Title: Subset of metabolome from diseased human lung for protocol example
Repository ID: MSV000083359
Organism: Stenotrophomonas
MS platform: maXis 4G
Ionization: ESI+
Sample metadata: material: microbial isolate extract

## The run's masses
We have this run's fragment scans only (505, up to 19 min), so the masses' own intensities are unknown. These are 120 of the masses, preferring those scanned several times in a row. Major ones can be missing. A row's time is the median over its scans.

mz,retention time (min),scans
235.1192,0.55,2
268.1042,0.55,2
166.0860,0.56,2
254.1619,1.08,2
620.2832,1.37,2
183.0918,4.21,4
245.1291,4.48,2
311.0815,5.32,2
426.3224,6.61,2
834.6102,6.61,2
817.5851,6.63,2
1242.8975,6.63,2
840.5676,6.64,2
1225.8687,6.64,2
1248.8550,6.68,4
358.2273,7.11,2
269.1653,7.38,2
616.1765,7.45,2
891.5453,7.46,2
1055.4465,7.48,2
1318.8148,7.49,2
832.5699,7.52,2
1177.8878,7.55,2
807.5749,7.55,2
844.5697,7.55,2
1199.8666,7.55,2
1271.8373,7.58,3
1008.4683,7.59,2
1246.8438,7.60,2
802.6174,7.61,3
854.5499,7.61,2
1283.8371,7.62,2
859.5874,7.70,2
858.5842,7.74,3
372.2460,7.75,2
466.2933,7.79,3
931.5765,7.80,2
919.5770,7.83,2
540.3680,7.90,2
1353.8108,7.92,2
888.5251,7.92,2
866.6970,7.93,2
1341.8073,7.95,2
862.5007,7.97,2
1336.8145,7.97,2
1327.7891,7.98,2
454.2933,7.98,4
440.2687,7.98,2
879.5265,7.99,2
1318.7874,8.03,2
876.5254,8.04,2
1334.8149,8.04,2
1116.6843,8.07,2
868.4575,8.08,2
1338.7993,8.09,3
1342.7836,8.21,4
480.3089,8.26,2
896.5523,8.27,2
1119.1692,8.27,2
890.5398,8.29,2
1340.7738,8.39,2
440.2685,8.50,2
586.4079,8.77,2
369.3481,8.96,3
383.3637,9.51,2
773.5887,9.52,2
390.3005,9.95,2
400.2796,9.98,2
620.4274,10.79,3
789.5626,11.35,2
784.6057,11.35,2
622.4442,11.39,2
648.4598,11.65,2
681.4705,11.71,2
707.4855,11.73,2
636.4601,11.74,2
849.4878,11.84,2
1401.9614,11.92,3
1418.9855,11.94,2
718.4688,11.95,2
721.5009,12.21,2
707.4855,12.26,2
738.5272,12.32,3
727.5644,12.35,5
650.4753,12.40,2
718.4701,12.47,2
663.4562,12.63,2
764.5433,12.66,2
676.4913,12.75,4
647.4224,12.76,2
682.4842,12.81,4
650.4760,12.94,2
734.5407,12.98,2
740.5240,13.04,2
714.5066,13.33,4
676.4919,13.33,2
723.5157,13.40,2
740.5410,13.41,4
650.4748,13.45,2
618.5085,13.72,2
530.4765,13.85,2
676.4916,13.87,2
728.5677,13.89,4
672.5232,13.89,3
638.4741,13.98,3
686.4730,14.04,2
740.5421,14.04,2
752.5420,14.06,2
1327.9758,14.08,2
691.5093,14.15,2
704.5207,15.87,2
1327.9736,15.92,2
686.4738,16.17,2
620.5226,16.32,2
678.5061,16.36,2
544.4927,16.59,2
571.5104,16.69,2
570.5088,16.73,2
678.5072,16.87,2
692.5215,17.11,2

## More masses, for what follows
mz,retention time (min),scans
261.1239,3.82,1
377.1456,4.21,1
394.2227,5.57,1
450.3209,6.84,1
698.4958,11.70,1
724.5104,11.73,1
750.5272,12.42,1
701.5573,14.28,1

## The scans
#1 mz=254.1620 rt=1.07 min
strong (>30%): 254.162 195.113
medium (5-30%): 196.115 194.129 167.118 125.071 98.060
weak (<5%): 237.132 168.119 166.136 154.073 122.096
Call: Tentatively Verpacamide A, NC(N)=NCCCC1NC(=O)C2CCCN2C1=O or a related isomer (C11H19N5O2, [M+H]+). Confidence 0.58. Likely class: Carboxylic acids and derivatives.
Assigned peaks:
  m/z 254.162 precursor
  m/z 195.113 C10H15N2O2+ (CH5N3 lost)
  m/z 194.129 C10H16N3O+ (CH4N2O lost)
  m/z 167.118 C9H15N2O+ (C2H5N3O lost)
  m/z 125.071 C6H9N2O+ (C5H11N3O lost)
  m/z 98.060 C5H8NO+ (C6H12N4O lost)

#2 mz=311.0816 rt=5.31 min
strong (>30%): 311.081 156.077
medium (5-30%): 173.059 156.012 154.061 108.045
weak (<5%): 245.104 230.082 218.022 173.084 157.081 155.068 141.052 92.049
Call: [M+H]+ of C12H14N4O4S: Sulfadimethoxine, COc1cc(NS(=O)(=O)c2ccc(N)cc2)nc(OC)n1, or an isomer much like it. Confidence 0.99. Likely class: Benzene and substituted derivatives.
Assigned peaks:
  m/z 311.081 precursor
  m/z 245.104 C12H13N4O2+ (H2O2S lost)
  m/z 218.022 C6H8N3O4S+ (C6H7N lost)
  m/z 156.077 C6H10N3O2+ (C6H5NO2S lost)
  m/z 156.012 C6H6NO2S+ (C6H9N3O2 lost)
  m/z 154.061 C6H8N3O2+ (C6H7NO2S lost)
  m/z 108.045 C6H6NO+
Possible structures for C12H14N4O4S [M+H]+ (probability):
  Sulfadimethoxine, COc1cc(NS(=O)(=O)c2ccc(N)cc2)nc(OC)n1, p=0.47
  sulphamoprine, COc1cc(OC)nc(NS(=O)(=O)c2ccc(N)cc2)n1, p=0.09
  Sulfadoxine, COc1ncnc(NS(=O)(=O)c2ccc(N)cc2)c1OC, p=0.05
  other, p=0.39

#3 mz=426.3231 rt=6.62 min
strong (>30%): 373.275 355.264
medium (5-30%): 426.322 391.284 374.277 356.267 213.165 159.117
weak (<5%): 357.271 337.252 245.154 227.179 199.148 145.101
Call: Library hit: cholic acid; C24H40O5; [M+NH4]+; CC(CCC(=O)O)C1CCC2C3C(O)CC4CC(O)CCC4(C)C3CC(O)C12C. (Lipids and lipid-like molecules / Steroids and steroid derivatives).
Assigned peaks:
  m/z 426.322 precursor
  m/z 391.284 C24H39O4+ (H2O + NH3 lost)
  m/z 373.275 C24H37O3+ (2 H2O + NH3 lost)
  m/z 355.264 C24H35O2+
  m/z 337.252 C24H33O+
  m/z 227.179 C17H23+
  m/z 213.165 C16H21+
  m/z 199.148 C15H19+
  m/z 159.117 C12H15+
  m/z 145.101 C11H13+

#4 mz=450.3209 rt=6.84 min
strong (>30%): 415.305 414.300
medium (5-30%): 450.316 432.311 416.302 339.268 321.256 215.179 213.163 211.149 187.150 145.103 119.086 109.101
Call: [M+H]+ of C26H43NO5: Glycoursodeoxycholic acid, CC(CCC(=O)NCC(=O)O)C1CCC2C3C(O)CC4CC(O)CCC4(C)C3CCC12C, or an isomer much like it. Confidence 0.94. Likely class: Steroids and steroid derivatives.
Assigned peaks:
  m/z 432.311 C26H42NO4+ (H2O lost)
  m/z 414.300 C26H40NO3+ (2 H2O lost)
  m/z 339.268 C24H35O+
  m/z 215.179 C16H23+
  m/z 213.163 C16H21+
  m/z 211.149 C16H19+
  m/z 119.086 C9H11+
  m/z 109.101 C8H13+

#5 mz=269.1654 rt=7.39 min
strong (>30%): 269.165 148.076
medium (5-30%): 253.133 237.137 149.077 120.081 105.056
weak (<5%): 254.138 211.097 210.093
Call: Neutral formula C17H20N2O ([M+H]+); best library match Michler`s ketone, SMILES CN(C)c1ccc(C(=O)c2ccc(N(C)C)cc2)cc1. (Benzene and substituted derivatives).
Assigned peaks:
  m/z 269.165 precursor
  m/z 253.133 C16H17N2O+ (CH4 lost)
  m/z 148.076 C9H10NO+ (C8H11N lost)
  m/z 120.081 C8H10N+ (C9H11NO lost)

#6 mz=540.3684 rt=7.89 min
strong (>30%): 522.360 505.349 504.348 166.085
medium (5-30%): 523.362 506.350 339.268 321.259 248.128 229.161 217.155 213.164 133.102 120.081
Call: [M+H]+ of C33H49NO5: Phe-DCA, CC(CCC(=O)NC(Cc1ccccc1)C(=O)O)C1CCC2C3CCC4CC(O)CCC4(C)C3CC(O)C12C, or an isomer much like it. Confidence 0.92. Likely class: Steroids and steroid derivatives.
Assigned peaks:
  m/z 522.360 C33H48NO4+ (H2O lost)
  m/z 504.348 C33H46NO3+ (2 H2O lost)
  m/z 339.268 C24H35O+
  m/z 321.259 C24H33+
  m/z 248.128 C14H18NO3+
  m/z 213.164 C16H21+
  m/z 133.102 C10H13+
  m/z 120.081 C8H10N+

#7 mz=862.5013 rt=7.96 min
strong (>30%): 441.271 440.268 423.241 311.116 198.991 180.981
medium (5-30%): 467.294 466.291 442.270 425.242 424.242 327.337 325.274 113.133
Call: [2M+NH4]+ of C20H38O7S; best candidate, uncertain: Docusate, CCCCC(CC)COC(=O)CC(C(=O)OCC(CC)CCCC)S(=O)(=O)O. Confidence 0.59. Likely class: Fatty Acyls. Another ion of the same compound would help confirm this.
Assigned peaks:
  m/z 467.294 C33H39O2+
  m/z 440.268 C20H42NO7S+
  m/z 325.274 C20H37O3+
  m/z 311.116 C12H23O7S+
  m/z 198.991 C4H7O7S+
  m/z 180.981 C4H5O6S+
  m/z 113.133 C8H17+

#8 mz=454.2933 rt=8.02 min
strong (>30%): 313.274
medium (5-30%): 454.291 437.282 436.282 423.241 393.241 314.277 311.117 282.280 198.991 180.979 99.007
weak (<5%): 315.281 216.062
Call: Level 3: LPE 16:0 | C21H44NO7P | [M+H]+.
Assigned peaks:
  m/z 454.291 precursor
  m/z 436.282 C21H43NO6P+ (H2O lost)
  m/z 393.241 C19H38O6P+ (C2H7NO lost)
  m/z 313.274 C19H37O3+ (C2H8NO4P lost)
  m/z 282.280 C18H36NO+ (C3H9O6P lost)

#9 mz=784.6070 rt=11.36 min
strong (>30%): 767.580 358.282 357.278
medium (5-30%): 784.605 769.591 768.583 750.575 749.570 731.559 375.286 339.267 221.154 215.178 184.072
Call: [M+NH4]+ of C48H78O7; probably CC(CCC(=O)O)C1CCC2C3C(O)CC4CC(OC(=O)CCC(C)C5CCC6C7CCC8CC(O)CCC8(C)C7CC(O)C56C)CCC4(C)C3CCC12C or a near isomer. Confidence 0.86. Likely class: Steroids and steroid derivatives.
Assigned peaks:
  m/z 784.605 precursor
  m/z 767.580 C48H79O7+ (NH3 lost)
  m/z 749.570 C48H77O6+ (H2O + NH3 lost)
  m/z 731.559 C48H75O5+ (2 H2O + NH3 lost)
  m/z 357.278 C24H37O2+
  m/z 221.154 C14H21O2+
Possible structures for C48H78O7 [M+NH4]+ (probability):
  CC(CCC(=O)O)C1CCC2C3C(O)CC4CC(OC(=O)CCC(C)C5CCC6C7CCC8CC(O)CCC8(C)C7CC(O)C56C)CCC4(C)C3CCC12C, p=0.19
  CC(CCC(=O)OC1CCC2(C)C(C1)CC(O)C1C2CCC2(C)C(C(C)CCC(=O)O)CCC12)C1CCC2C3C(O)CC4CC(O)CCC4(C)C3CCC12C, p=0.12
  CC(CCC(=O)OC1CC2CC(O)CCC2(C)C2CCC3(C)C(C(C)CCC(=O)O)CCC3C12)C1CCC2C3C(O)CC4CC(O)CCC4(C)C3CCC12C, p=0.04
  CC(CCC(=O)OC(=O)CCC(C)C1CCC2C3C(O)CC4CC(O)CCC4(C)C3CCC12C)C1CCC2C3C(O)CC4CC(O)CCC4(C)C3CCC12C, p=0.04
  CC(CCC(=O)OC1CCC2(C)C(CCC3C2CC(O)C2(C)C(C(C)CCC(=O)O)CCC32)C1)C1CCC2C3CCC4CC(O)CCC4(C)C3CC(O)C12C, p=0.03
  other, p=0.58

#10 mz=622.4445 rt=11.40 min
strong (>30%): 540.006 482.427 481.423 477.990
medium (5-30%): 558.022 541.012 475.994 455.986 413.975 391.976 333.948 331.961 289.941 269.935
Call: [M+H]+ of PE 27:0, C32H64NO8P (rule-based lipid annotation). Only the total of carbons and double bonds is known.

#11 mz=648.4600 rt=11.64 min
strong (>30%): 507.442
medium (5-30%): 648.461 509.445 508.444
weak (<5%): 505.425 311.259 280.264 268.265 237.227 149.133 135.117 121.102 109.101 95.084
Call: phosphatidylethanolamine; PE 29:1; C34H66NO8P; [M+H]+.
Assigned peaks:
  m/z 648.461 precursor
  m/z 507.442 C32H59O4+ (C2H8NO4P lost)
  m/z 311.259 C19H35O3+
  m/z 268.265 C17H34NO+

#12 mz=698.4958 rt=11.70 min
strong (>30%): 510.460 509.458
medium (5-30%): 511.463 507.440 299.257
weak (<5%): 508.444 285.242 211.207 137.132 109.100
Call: Fragments are those of a phosphatidylglycerol (or its isomer BMP). Mass fits PG 29:0, C35H69O10P, as [M+NH4]+.
Assigned peaks:
  m/z 509.458 C32H61O4+
  m/z 507.440 C32H59O4+
  m/z 299.257 C18H35O3+

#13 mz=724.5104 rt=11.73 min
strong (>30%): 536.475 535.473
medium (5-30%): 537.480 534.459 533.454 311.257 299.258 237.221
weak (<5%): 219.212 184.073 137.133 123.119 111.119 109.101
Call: Fragments are those of a phosphatidylglycerol (or its isomer BMP). Mass fits PG 31:1, C37H71O10P, as [M+NH4]+.
Assigned peaks:
  m/z 535.473 C34H63O4+
  m/z 533.454 C34H61O4+
  m/z 311.257 C19H35O3+
  m/z 299.258 C18H35O3+
  m/z 237.221 C16H29O+

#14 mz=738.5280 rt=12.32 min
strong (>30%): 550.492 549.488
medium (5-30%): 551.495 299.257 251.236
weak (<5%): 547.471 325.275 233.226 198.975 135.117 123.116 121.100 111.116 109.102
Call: Level 3: PG 32:1 | C38H73O10P | [M+NH4]+.
Assigned peaks:
  m/z 549.488 C35H65O4+
  m/z 325.275 C20H37O3+
  m/z 299.257 C18H35O3+

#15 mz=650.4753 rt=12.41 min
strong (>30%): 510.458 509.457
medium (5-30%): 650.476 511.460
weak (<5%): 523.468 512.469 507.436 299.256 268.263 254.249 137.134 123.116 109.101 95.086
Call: PE 29:0, C34H68NO8P, [M+H]+; phosphatidylethanolamine by its class-specific fragments.
Assigned peaks:
  m/z 650.476 precursor
  m/z 509.457 C32H61O4+ (C2H8NO4P lost)
  m/z 109.101 C8H13+

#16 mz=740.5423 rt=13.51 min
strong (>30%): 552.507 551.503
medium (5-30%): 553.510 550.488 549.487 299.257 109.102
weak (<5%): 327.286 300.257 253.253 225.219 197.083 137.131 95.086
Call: Lipid: PG 32:0 (C38H75O10P, [M+NH4]+).
Assigned peaks:
  m/z 551.503 C35H67O4+
  m/z 549.487 C35H65O4+
  m/z 109.102 C8H13+

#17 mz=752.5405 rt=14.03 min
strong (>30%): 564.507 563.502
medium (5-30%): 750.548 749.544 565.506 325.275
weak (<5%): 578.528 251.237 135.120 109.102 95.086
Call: [M+NH4]+ of PG 33:1, C39H75O10P (rule-based lipid annotation). Only the total of carbons and double bonds is known.
Assigned peaks:
  m/z 563.502 C36H67O4+
  m/z 325.275 C20H37O3+
  m/z 95.086 C7H11+

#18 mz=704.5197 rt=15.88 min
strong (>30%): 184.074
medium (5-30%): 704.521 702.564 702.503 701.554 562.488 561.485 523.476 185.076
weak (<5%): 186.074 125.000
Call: Lipid: PC 30:1 (C38H74NO8P, [M+H]+).
Assigned peaks:
  m/z 704.521 precursor
  m/z 184.074 C5H15NO4P+

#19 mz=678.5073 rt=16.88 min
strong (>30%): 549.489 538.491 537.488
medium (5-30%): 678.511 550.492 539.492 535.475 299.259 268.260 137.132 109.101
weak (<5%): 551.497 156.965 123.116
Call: phosphatidylethanolamine; PE 31:0; C36H72NO8P; [M+H]+.
Assigned peaks:
  m/z 678.511 precursor
  m/z 549.489 C35H65O4+
  m/z 537.488 C34H65O4+ (C2H8NO4P lost)
  m/z 535.475 C34H63O4+
  m/z 299.259 C18H35O3+
  m/z 137.132 C10H17+
  m/z 123.116 C9H15+
  m/z 109.101 C8H13+

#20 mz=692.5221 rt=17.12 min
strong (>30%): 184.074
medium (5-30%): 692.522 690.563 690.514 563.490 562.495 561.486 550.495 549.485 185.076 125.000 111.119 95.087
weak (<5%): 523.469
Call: PC 29:0, C37H74NO8P, [M+H]+; phosphatidylcholine by its class-specific fragments.
Assigned peaks:
  m/z 692.522 precursor
  m/z 562.495 C32H69NO4P+ (C5H6O4 lost)
  m/z 561.486 C36H65O4+
  m/z 550.495 C31H69NO4P+ (C6H6O4 lost)
  m/z 184.074 C5H15NO4P+
  m/z 125.000 C2H6O4P+

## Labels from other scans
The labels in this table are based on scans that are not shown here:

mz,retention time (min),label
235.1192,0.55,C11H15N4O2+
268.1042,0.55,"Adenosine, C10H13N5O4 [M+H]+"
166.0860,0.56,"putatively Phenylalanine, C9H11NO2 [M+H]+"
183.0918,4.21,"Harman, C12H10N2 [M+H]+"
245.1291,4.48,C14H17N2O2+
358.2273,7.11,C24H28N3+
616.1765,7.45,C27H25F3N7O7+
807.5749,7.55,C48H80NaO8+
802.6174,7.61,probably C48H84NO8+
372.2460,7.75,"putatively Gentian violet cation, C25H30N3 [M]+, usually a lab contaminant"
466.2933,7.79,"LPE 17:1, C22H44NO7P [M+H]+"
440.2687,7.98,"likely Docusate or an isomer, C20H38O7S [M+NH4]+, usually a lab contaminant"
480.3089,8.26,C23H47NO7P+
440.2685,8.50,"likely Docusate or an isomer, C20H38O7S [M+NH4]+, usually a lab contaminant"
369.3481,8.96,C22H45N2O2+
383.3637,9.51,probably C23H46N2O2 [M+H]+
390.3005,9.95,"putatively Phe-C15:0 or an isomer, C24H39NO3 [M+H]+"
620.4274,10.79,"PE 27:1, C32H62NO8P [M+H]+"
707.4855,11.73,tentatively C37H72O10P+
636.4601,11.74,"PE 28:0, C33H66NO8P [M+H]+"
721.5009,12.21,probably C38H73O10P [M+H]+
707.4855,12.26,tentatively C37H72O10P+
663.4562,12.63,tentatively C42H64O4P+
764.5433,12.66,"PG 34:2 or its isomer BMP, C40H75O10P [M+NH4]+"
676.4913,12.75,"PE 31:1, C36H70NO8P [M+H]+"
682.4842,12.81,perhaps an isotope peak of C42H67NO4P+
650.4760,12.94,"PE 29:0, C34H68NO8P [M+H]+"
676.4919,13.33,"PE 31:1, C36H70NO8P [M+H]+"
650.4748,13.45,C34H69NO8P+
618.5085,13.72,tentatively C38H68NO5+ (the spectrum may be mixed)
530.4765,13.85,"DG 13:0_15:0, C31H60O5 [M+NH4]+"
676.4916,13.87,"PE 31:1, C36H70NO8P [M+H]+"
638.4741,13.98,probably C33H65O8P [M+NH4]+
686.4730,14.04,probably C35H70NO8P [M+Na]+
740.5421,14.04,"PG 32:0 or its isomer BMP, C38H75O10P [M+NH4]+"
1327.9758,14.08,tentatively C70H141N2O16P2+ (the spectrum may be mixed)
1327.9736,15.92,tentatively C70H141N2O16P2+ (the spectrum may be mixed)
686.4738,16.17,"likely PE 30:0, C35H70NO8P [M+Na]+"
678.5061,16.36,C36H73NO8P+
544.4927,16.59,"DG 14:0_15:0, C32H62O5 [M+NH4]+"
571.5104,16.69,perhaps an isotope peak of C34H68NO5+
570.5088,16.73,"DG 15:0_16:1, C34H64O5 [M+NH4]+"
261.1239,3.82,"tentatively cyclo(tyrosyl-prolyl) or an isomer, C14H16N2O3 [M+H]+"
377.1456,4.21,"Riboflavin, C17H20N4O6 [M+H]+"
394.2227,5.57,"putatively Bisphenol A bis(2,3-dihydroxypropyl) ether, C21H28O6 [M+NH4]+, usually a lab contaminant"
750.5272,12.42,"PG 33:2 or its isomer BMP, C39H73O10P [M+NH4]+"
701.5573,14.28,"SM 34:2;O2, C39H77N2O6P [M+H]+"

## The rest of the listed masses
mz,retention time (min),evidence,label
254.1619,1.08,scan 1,"tentatively Verpacamide A or an isomer, C11H19N5O2 [M+H]+"
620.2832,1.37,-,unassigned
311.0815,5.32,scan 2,"Sulfadimethoxine or an isomer, C12H14N4O4S [M+H]+, often an added standard"
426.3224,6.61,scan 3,"putatively cholic acid, C24H40O5 [M+NH4]+"
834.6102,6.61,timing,probably [2M+NH4]+ of the molecule that gives 426.3224 (putatively cholic acid)
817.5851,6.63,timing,probably [2M+H]+ of the molecule that gives 426.3224 (putatively cholic acid)
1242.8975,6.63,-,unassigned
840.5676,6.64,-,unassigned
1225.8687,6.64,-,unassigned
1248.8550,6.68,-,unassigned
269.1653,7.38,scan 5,"putatively Michler`s ketone, C17H20N2O [M+H]+, usually a lab contaminant"
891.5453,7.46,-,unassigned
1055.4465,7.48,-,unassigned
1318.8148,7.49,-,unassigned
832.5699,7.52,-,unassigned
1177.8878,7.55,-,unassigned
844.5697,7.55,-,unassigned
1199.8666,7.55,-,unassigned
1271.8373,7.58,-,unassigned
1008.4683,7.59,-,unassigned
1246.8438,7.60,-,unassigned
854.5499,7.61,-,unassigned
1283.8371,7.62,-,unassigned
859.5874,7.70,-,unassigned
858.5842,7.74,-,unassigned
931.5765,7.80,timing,probably [2M+H]+ of the molecule that gives 466.2933 (LPE 17:1)
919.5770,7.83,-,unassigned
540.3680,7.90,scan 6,"Phe-DCA or an isomer, C33H49NO5 [M+H]+"
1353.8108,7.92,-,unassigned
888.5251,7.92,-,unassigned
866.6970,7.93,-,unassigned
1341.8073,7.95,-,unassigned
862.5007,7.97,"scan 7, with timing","probably [2M+NH4]+ of the molecule that gives 440.2687 (likely Docusate or an isomer), usually a lab contaminant"
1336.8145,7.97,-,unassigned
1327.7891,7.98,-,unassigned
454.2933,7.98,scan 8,"LPE 16:0, C21H44NO7P [M+H]+"
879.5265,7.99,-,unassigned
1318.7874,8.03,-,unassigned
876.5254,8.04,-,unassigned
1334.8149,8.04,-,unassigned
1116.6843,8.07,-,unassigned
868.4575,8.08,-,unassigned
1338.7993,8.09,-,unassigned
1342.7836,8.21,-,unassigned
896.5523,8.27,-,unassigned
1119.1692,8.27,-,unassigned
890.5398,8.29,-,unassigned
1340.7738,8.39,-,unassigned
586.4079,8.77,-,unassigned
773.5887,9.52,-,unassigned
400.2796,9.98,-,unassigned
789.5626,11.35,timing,probably [M+Na]+ of the molecule that gives 784.6057 (C48H78O7)
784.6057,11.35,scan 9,"likely CC(CCC(=O)O)C1CCC2C3C(O)CC4CC(OC(=O)CCC(C)C5CCC6C7CCC8CC(O)CCC8(C)C7CC(O)C56C)CCC4(C)C3CCC12C or an isomer, C48H78O7 [M+NH4]+"
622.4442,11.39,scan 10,"PE 27:0, C32H64NO8P [M+H]+"
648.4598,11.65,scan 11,"PE 29:1, C34H66NO8P [M+H]+"
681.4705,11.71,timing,probably [M+H]+ of the molecule that gives 698.4958 (PG 29:0 or its isomer BMP)
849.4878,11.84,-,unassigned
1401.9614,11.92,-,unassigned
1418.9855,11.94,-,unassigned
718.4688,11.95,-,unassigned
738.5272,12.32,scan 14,"PG 32:1 or its isomer BMP, C38H73O10P [M+NH4]+"
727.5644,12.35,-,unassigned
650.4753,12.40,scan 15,"PE 29:0, C34H68NO8P [M+H]+"
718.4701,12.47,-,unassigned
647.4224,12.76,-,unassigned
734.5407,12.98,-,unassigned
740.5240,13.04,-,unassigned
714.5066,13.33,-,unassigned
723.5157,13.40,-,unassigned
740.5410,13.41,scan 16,"PG 32:0 or its isomer BMP, C38H75O10P [M+NH4]+"
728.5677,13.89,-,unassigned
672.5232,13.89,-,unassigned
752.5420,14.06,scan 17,"PG 33:1 or its isomer BMP, C39H75O10P [M+NH4]+"
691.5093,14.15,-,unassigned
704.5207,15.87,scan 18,"PC 30:1, C38H74NO8P [M+H]+"
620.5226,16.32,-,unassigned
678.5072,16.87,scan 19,"PE 31:0, C36H72NO8P [M+H]+"
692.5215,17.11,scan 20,"PC 29:0, C37H74NO8P [M+H]+"
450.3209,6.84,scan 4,"Glycoursodeoxycholic acid or an isomer, C26H43NO5 [M+H]+"
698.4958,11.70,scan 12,"PG 29:0 or its isomer BMP, C35H69O10P [M+NH4]+"
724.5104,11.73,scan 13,"PG 31:1 or its isomer BMP, C37H71O10P [M+NH4]+"

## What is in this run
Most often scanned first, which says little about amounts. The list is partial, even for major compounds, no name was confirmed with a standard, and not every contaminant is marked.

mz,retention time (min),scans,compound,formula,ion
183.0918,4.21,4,Harman,C12H10N2,[M+H]+
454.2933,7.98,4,LPE 16:0,C21H44NO7P,[M+H]+
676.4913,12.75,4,PE 31:1,C36H70NO8P,[M+H]+
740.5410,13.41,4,PG 32:0 or its isomer BMP,C38H75O10P,[M+NH4]+
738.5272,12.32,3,PG 32:1 or its isomer BMP,C38H73O10P,[M+NH4]+
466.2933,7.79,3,LPE 17:1,C22H44NO7P,[M+H]+
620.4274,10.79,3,PE 27:1,C32H62NO8P,[M+H]+
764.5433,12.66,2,PG 34:2 or its isomer BMP,C40H75O10P,[M+NH4]+
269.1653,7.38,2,"putatively Michler`s ketone, usually a lab contaminant",C17H20N2O,[M+H]+
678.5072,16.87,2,PE 31:0,C36H72NO8P,[M+H]+
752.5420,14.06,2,PG 33:1 or its isomer BMP,C39H75O10P,[M+NH4]+
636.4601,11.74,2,PE 28:0,C33H66NO8P,[M+H]+
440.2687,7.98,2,"likely Docusate or an isomer, usually a lab contaminant",C20H38O7S,[M+NH4]+
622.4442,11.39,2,PE 27:0,C32H64NO8P,[M+H]+
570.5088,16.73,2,DG 15:0_16:1,C34H64O5,[M+NH4]+
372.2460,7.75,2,"putatively Gentian violet cation, usually a lab contaminant",C25H30N3,[M]+
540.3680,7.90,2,Phe-DCA or an isomer,C33H49NO5,[M+H]+
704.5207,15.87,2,PC 30:1,C38H74NO8P,[M+H]+
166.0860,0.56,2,putatively Phenylalanine,C9H11NO2,[M+H]+
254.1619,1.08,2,tentatively Verpacamide A or an isomer,C11H19N5O2,[M+H]+
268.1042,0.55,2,Adenosine,C10H13N5O4,[M+H]+
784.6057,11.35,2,likely CC(CCC(=O)O)C1CCC2C3C(O)CC4CC(OC(=O)CCC(C)C5CCC6C7CCC8CC(O)CCC8(C)C7CC(O)C56C)CCC4(C)C3CCC12C or an isomer,C48H78O7,[M+NH4]+
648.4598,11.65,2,PE 29:1,C34H66NO8P,[M+H]+
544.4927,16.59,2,DG 14:0_15:0,C32H62O5,[M+NH4]+
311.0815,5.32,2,"Sulfadimethoxine or an isomer, often an added standard",C12H14N4O4S,[M+H]+
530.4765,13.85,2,DG 13:0_15:0,C31H60O5,[M+NH4]+
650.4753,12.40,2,PE 29:0,C34H68NO8P,[M+H]+
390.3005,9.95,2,putatively Phe-C15:0 or an isomer,C24H39NO3,[M+H]+
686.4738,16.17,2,likely PE 30:0,C35H70NO8P,[M+Na]+
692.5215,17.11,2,PC 29:0,C37H74NO8P,[M+H]+
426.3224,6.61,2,putatively cholic acid,C24H40O5,[M+NH4]+
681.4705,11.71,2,PG 29:0 or its isomer BMP,C35H69O10P,probably [M+H]+
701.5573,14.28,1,SM 34:2;O2,C39H77N2O6P,[M+H]+
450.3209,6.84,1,Glycoursodeoxycholic acid or an isomer,C26H43NO5,[M+H]+
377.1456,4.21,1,Riboflavin,C17H20N4O6,[M+H]+
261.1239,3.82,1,tentatively cyclo(tyrosyl-prolyl) or an isomer,C14H16N2O3,[M+H]+
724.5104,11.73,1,PG 31:1 or its isomer BMP,C37H71O10P,[M+NH4]+
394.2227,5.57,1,"putatively Bisphenol A bis(2,3-dihydroxypropyl) ether, usually a lab contaminant",C21H28O6,[M+NH4]+
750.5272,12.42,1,PG 33:2 or its isomer BMP,C39H73O10P,[M+NH4]+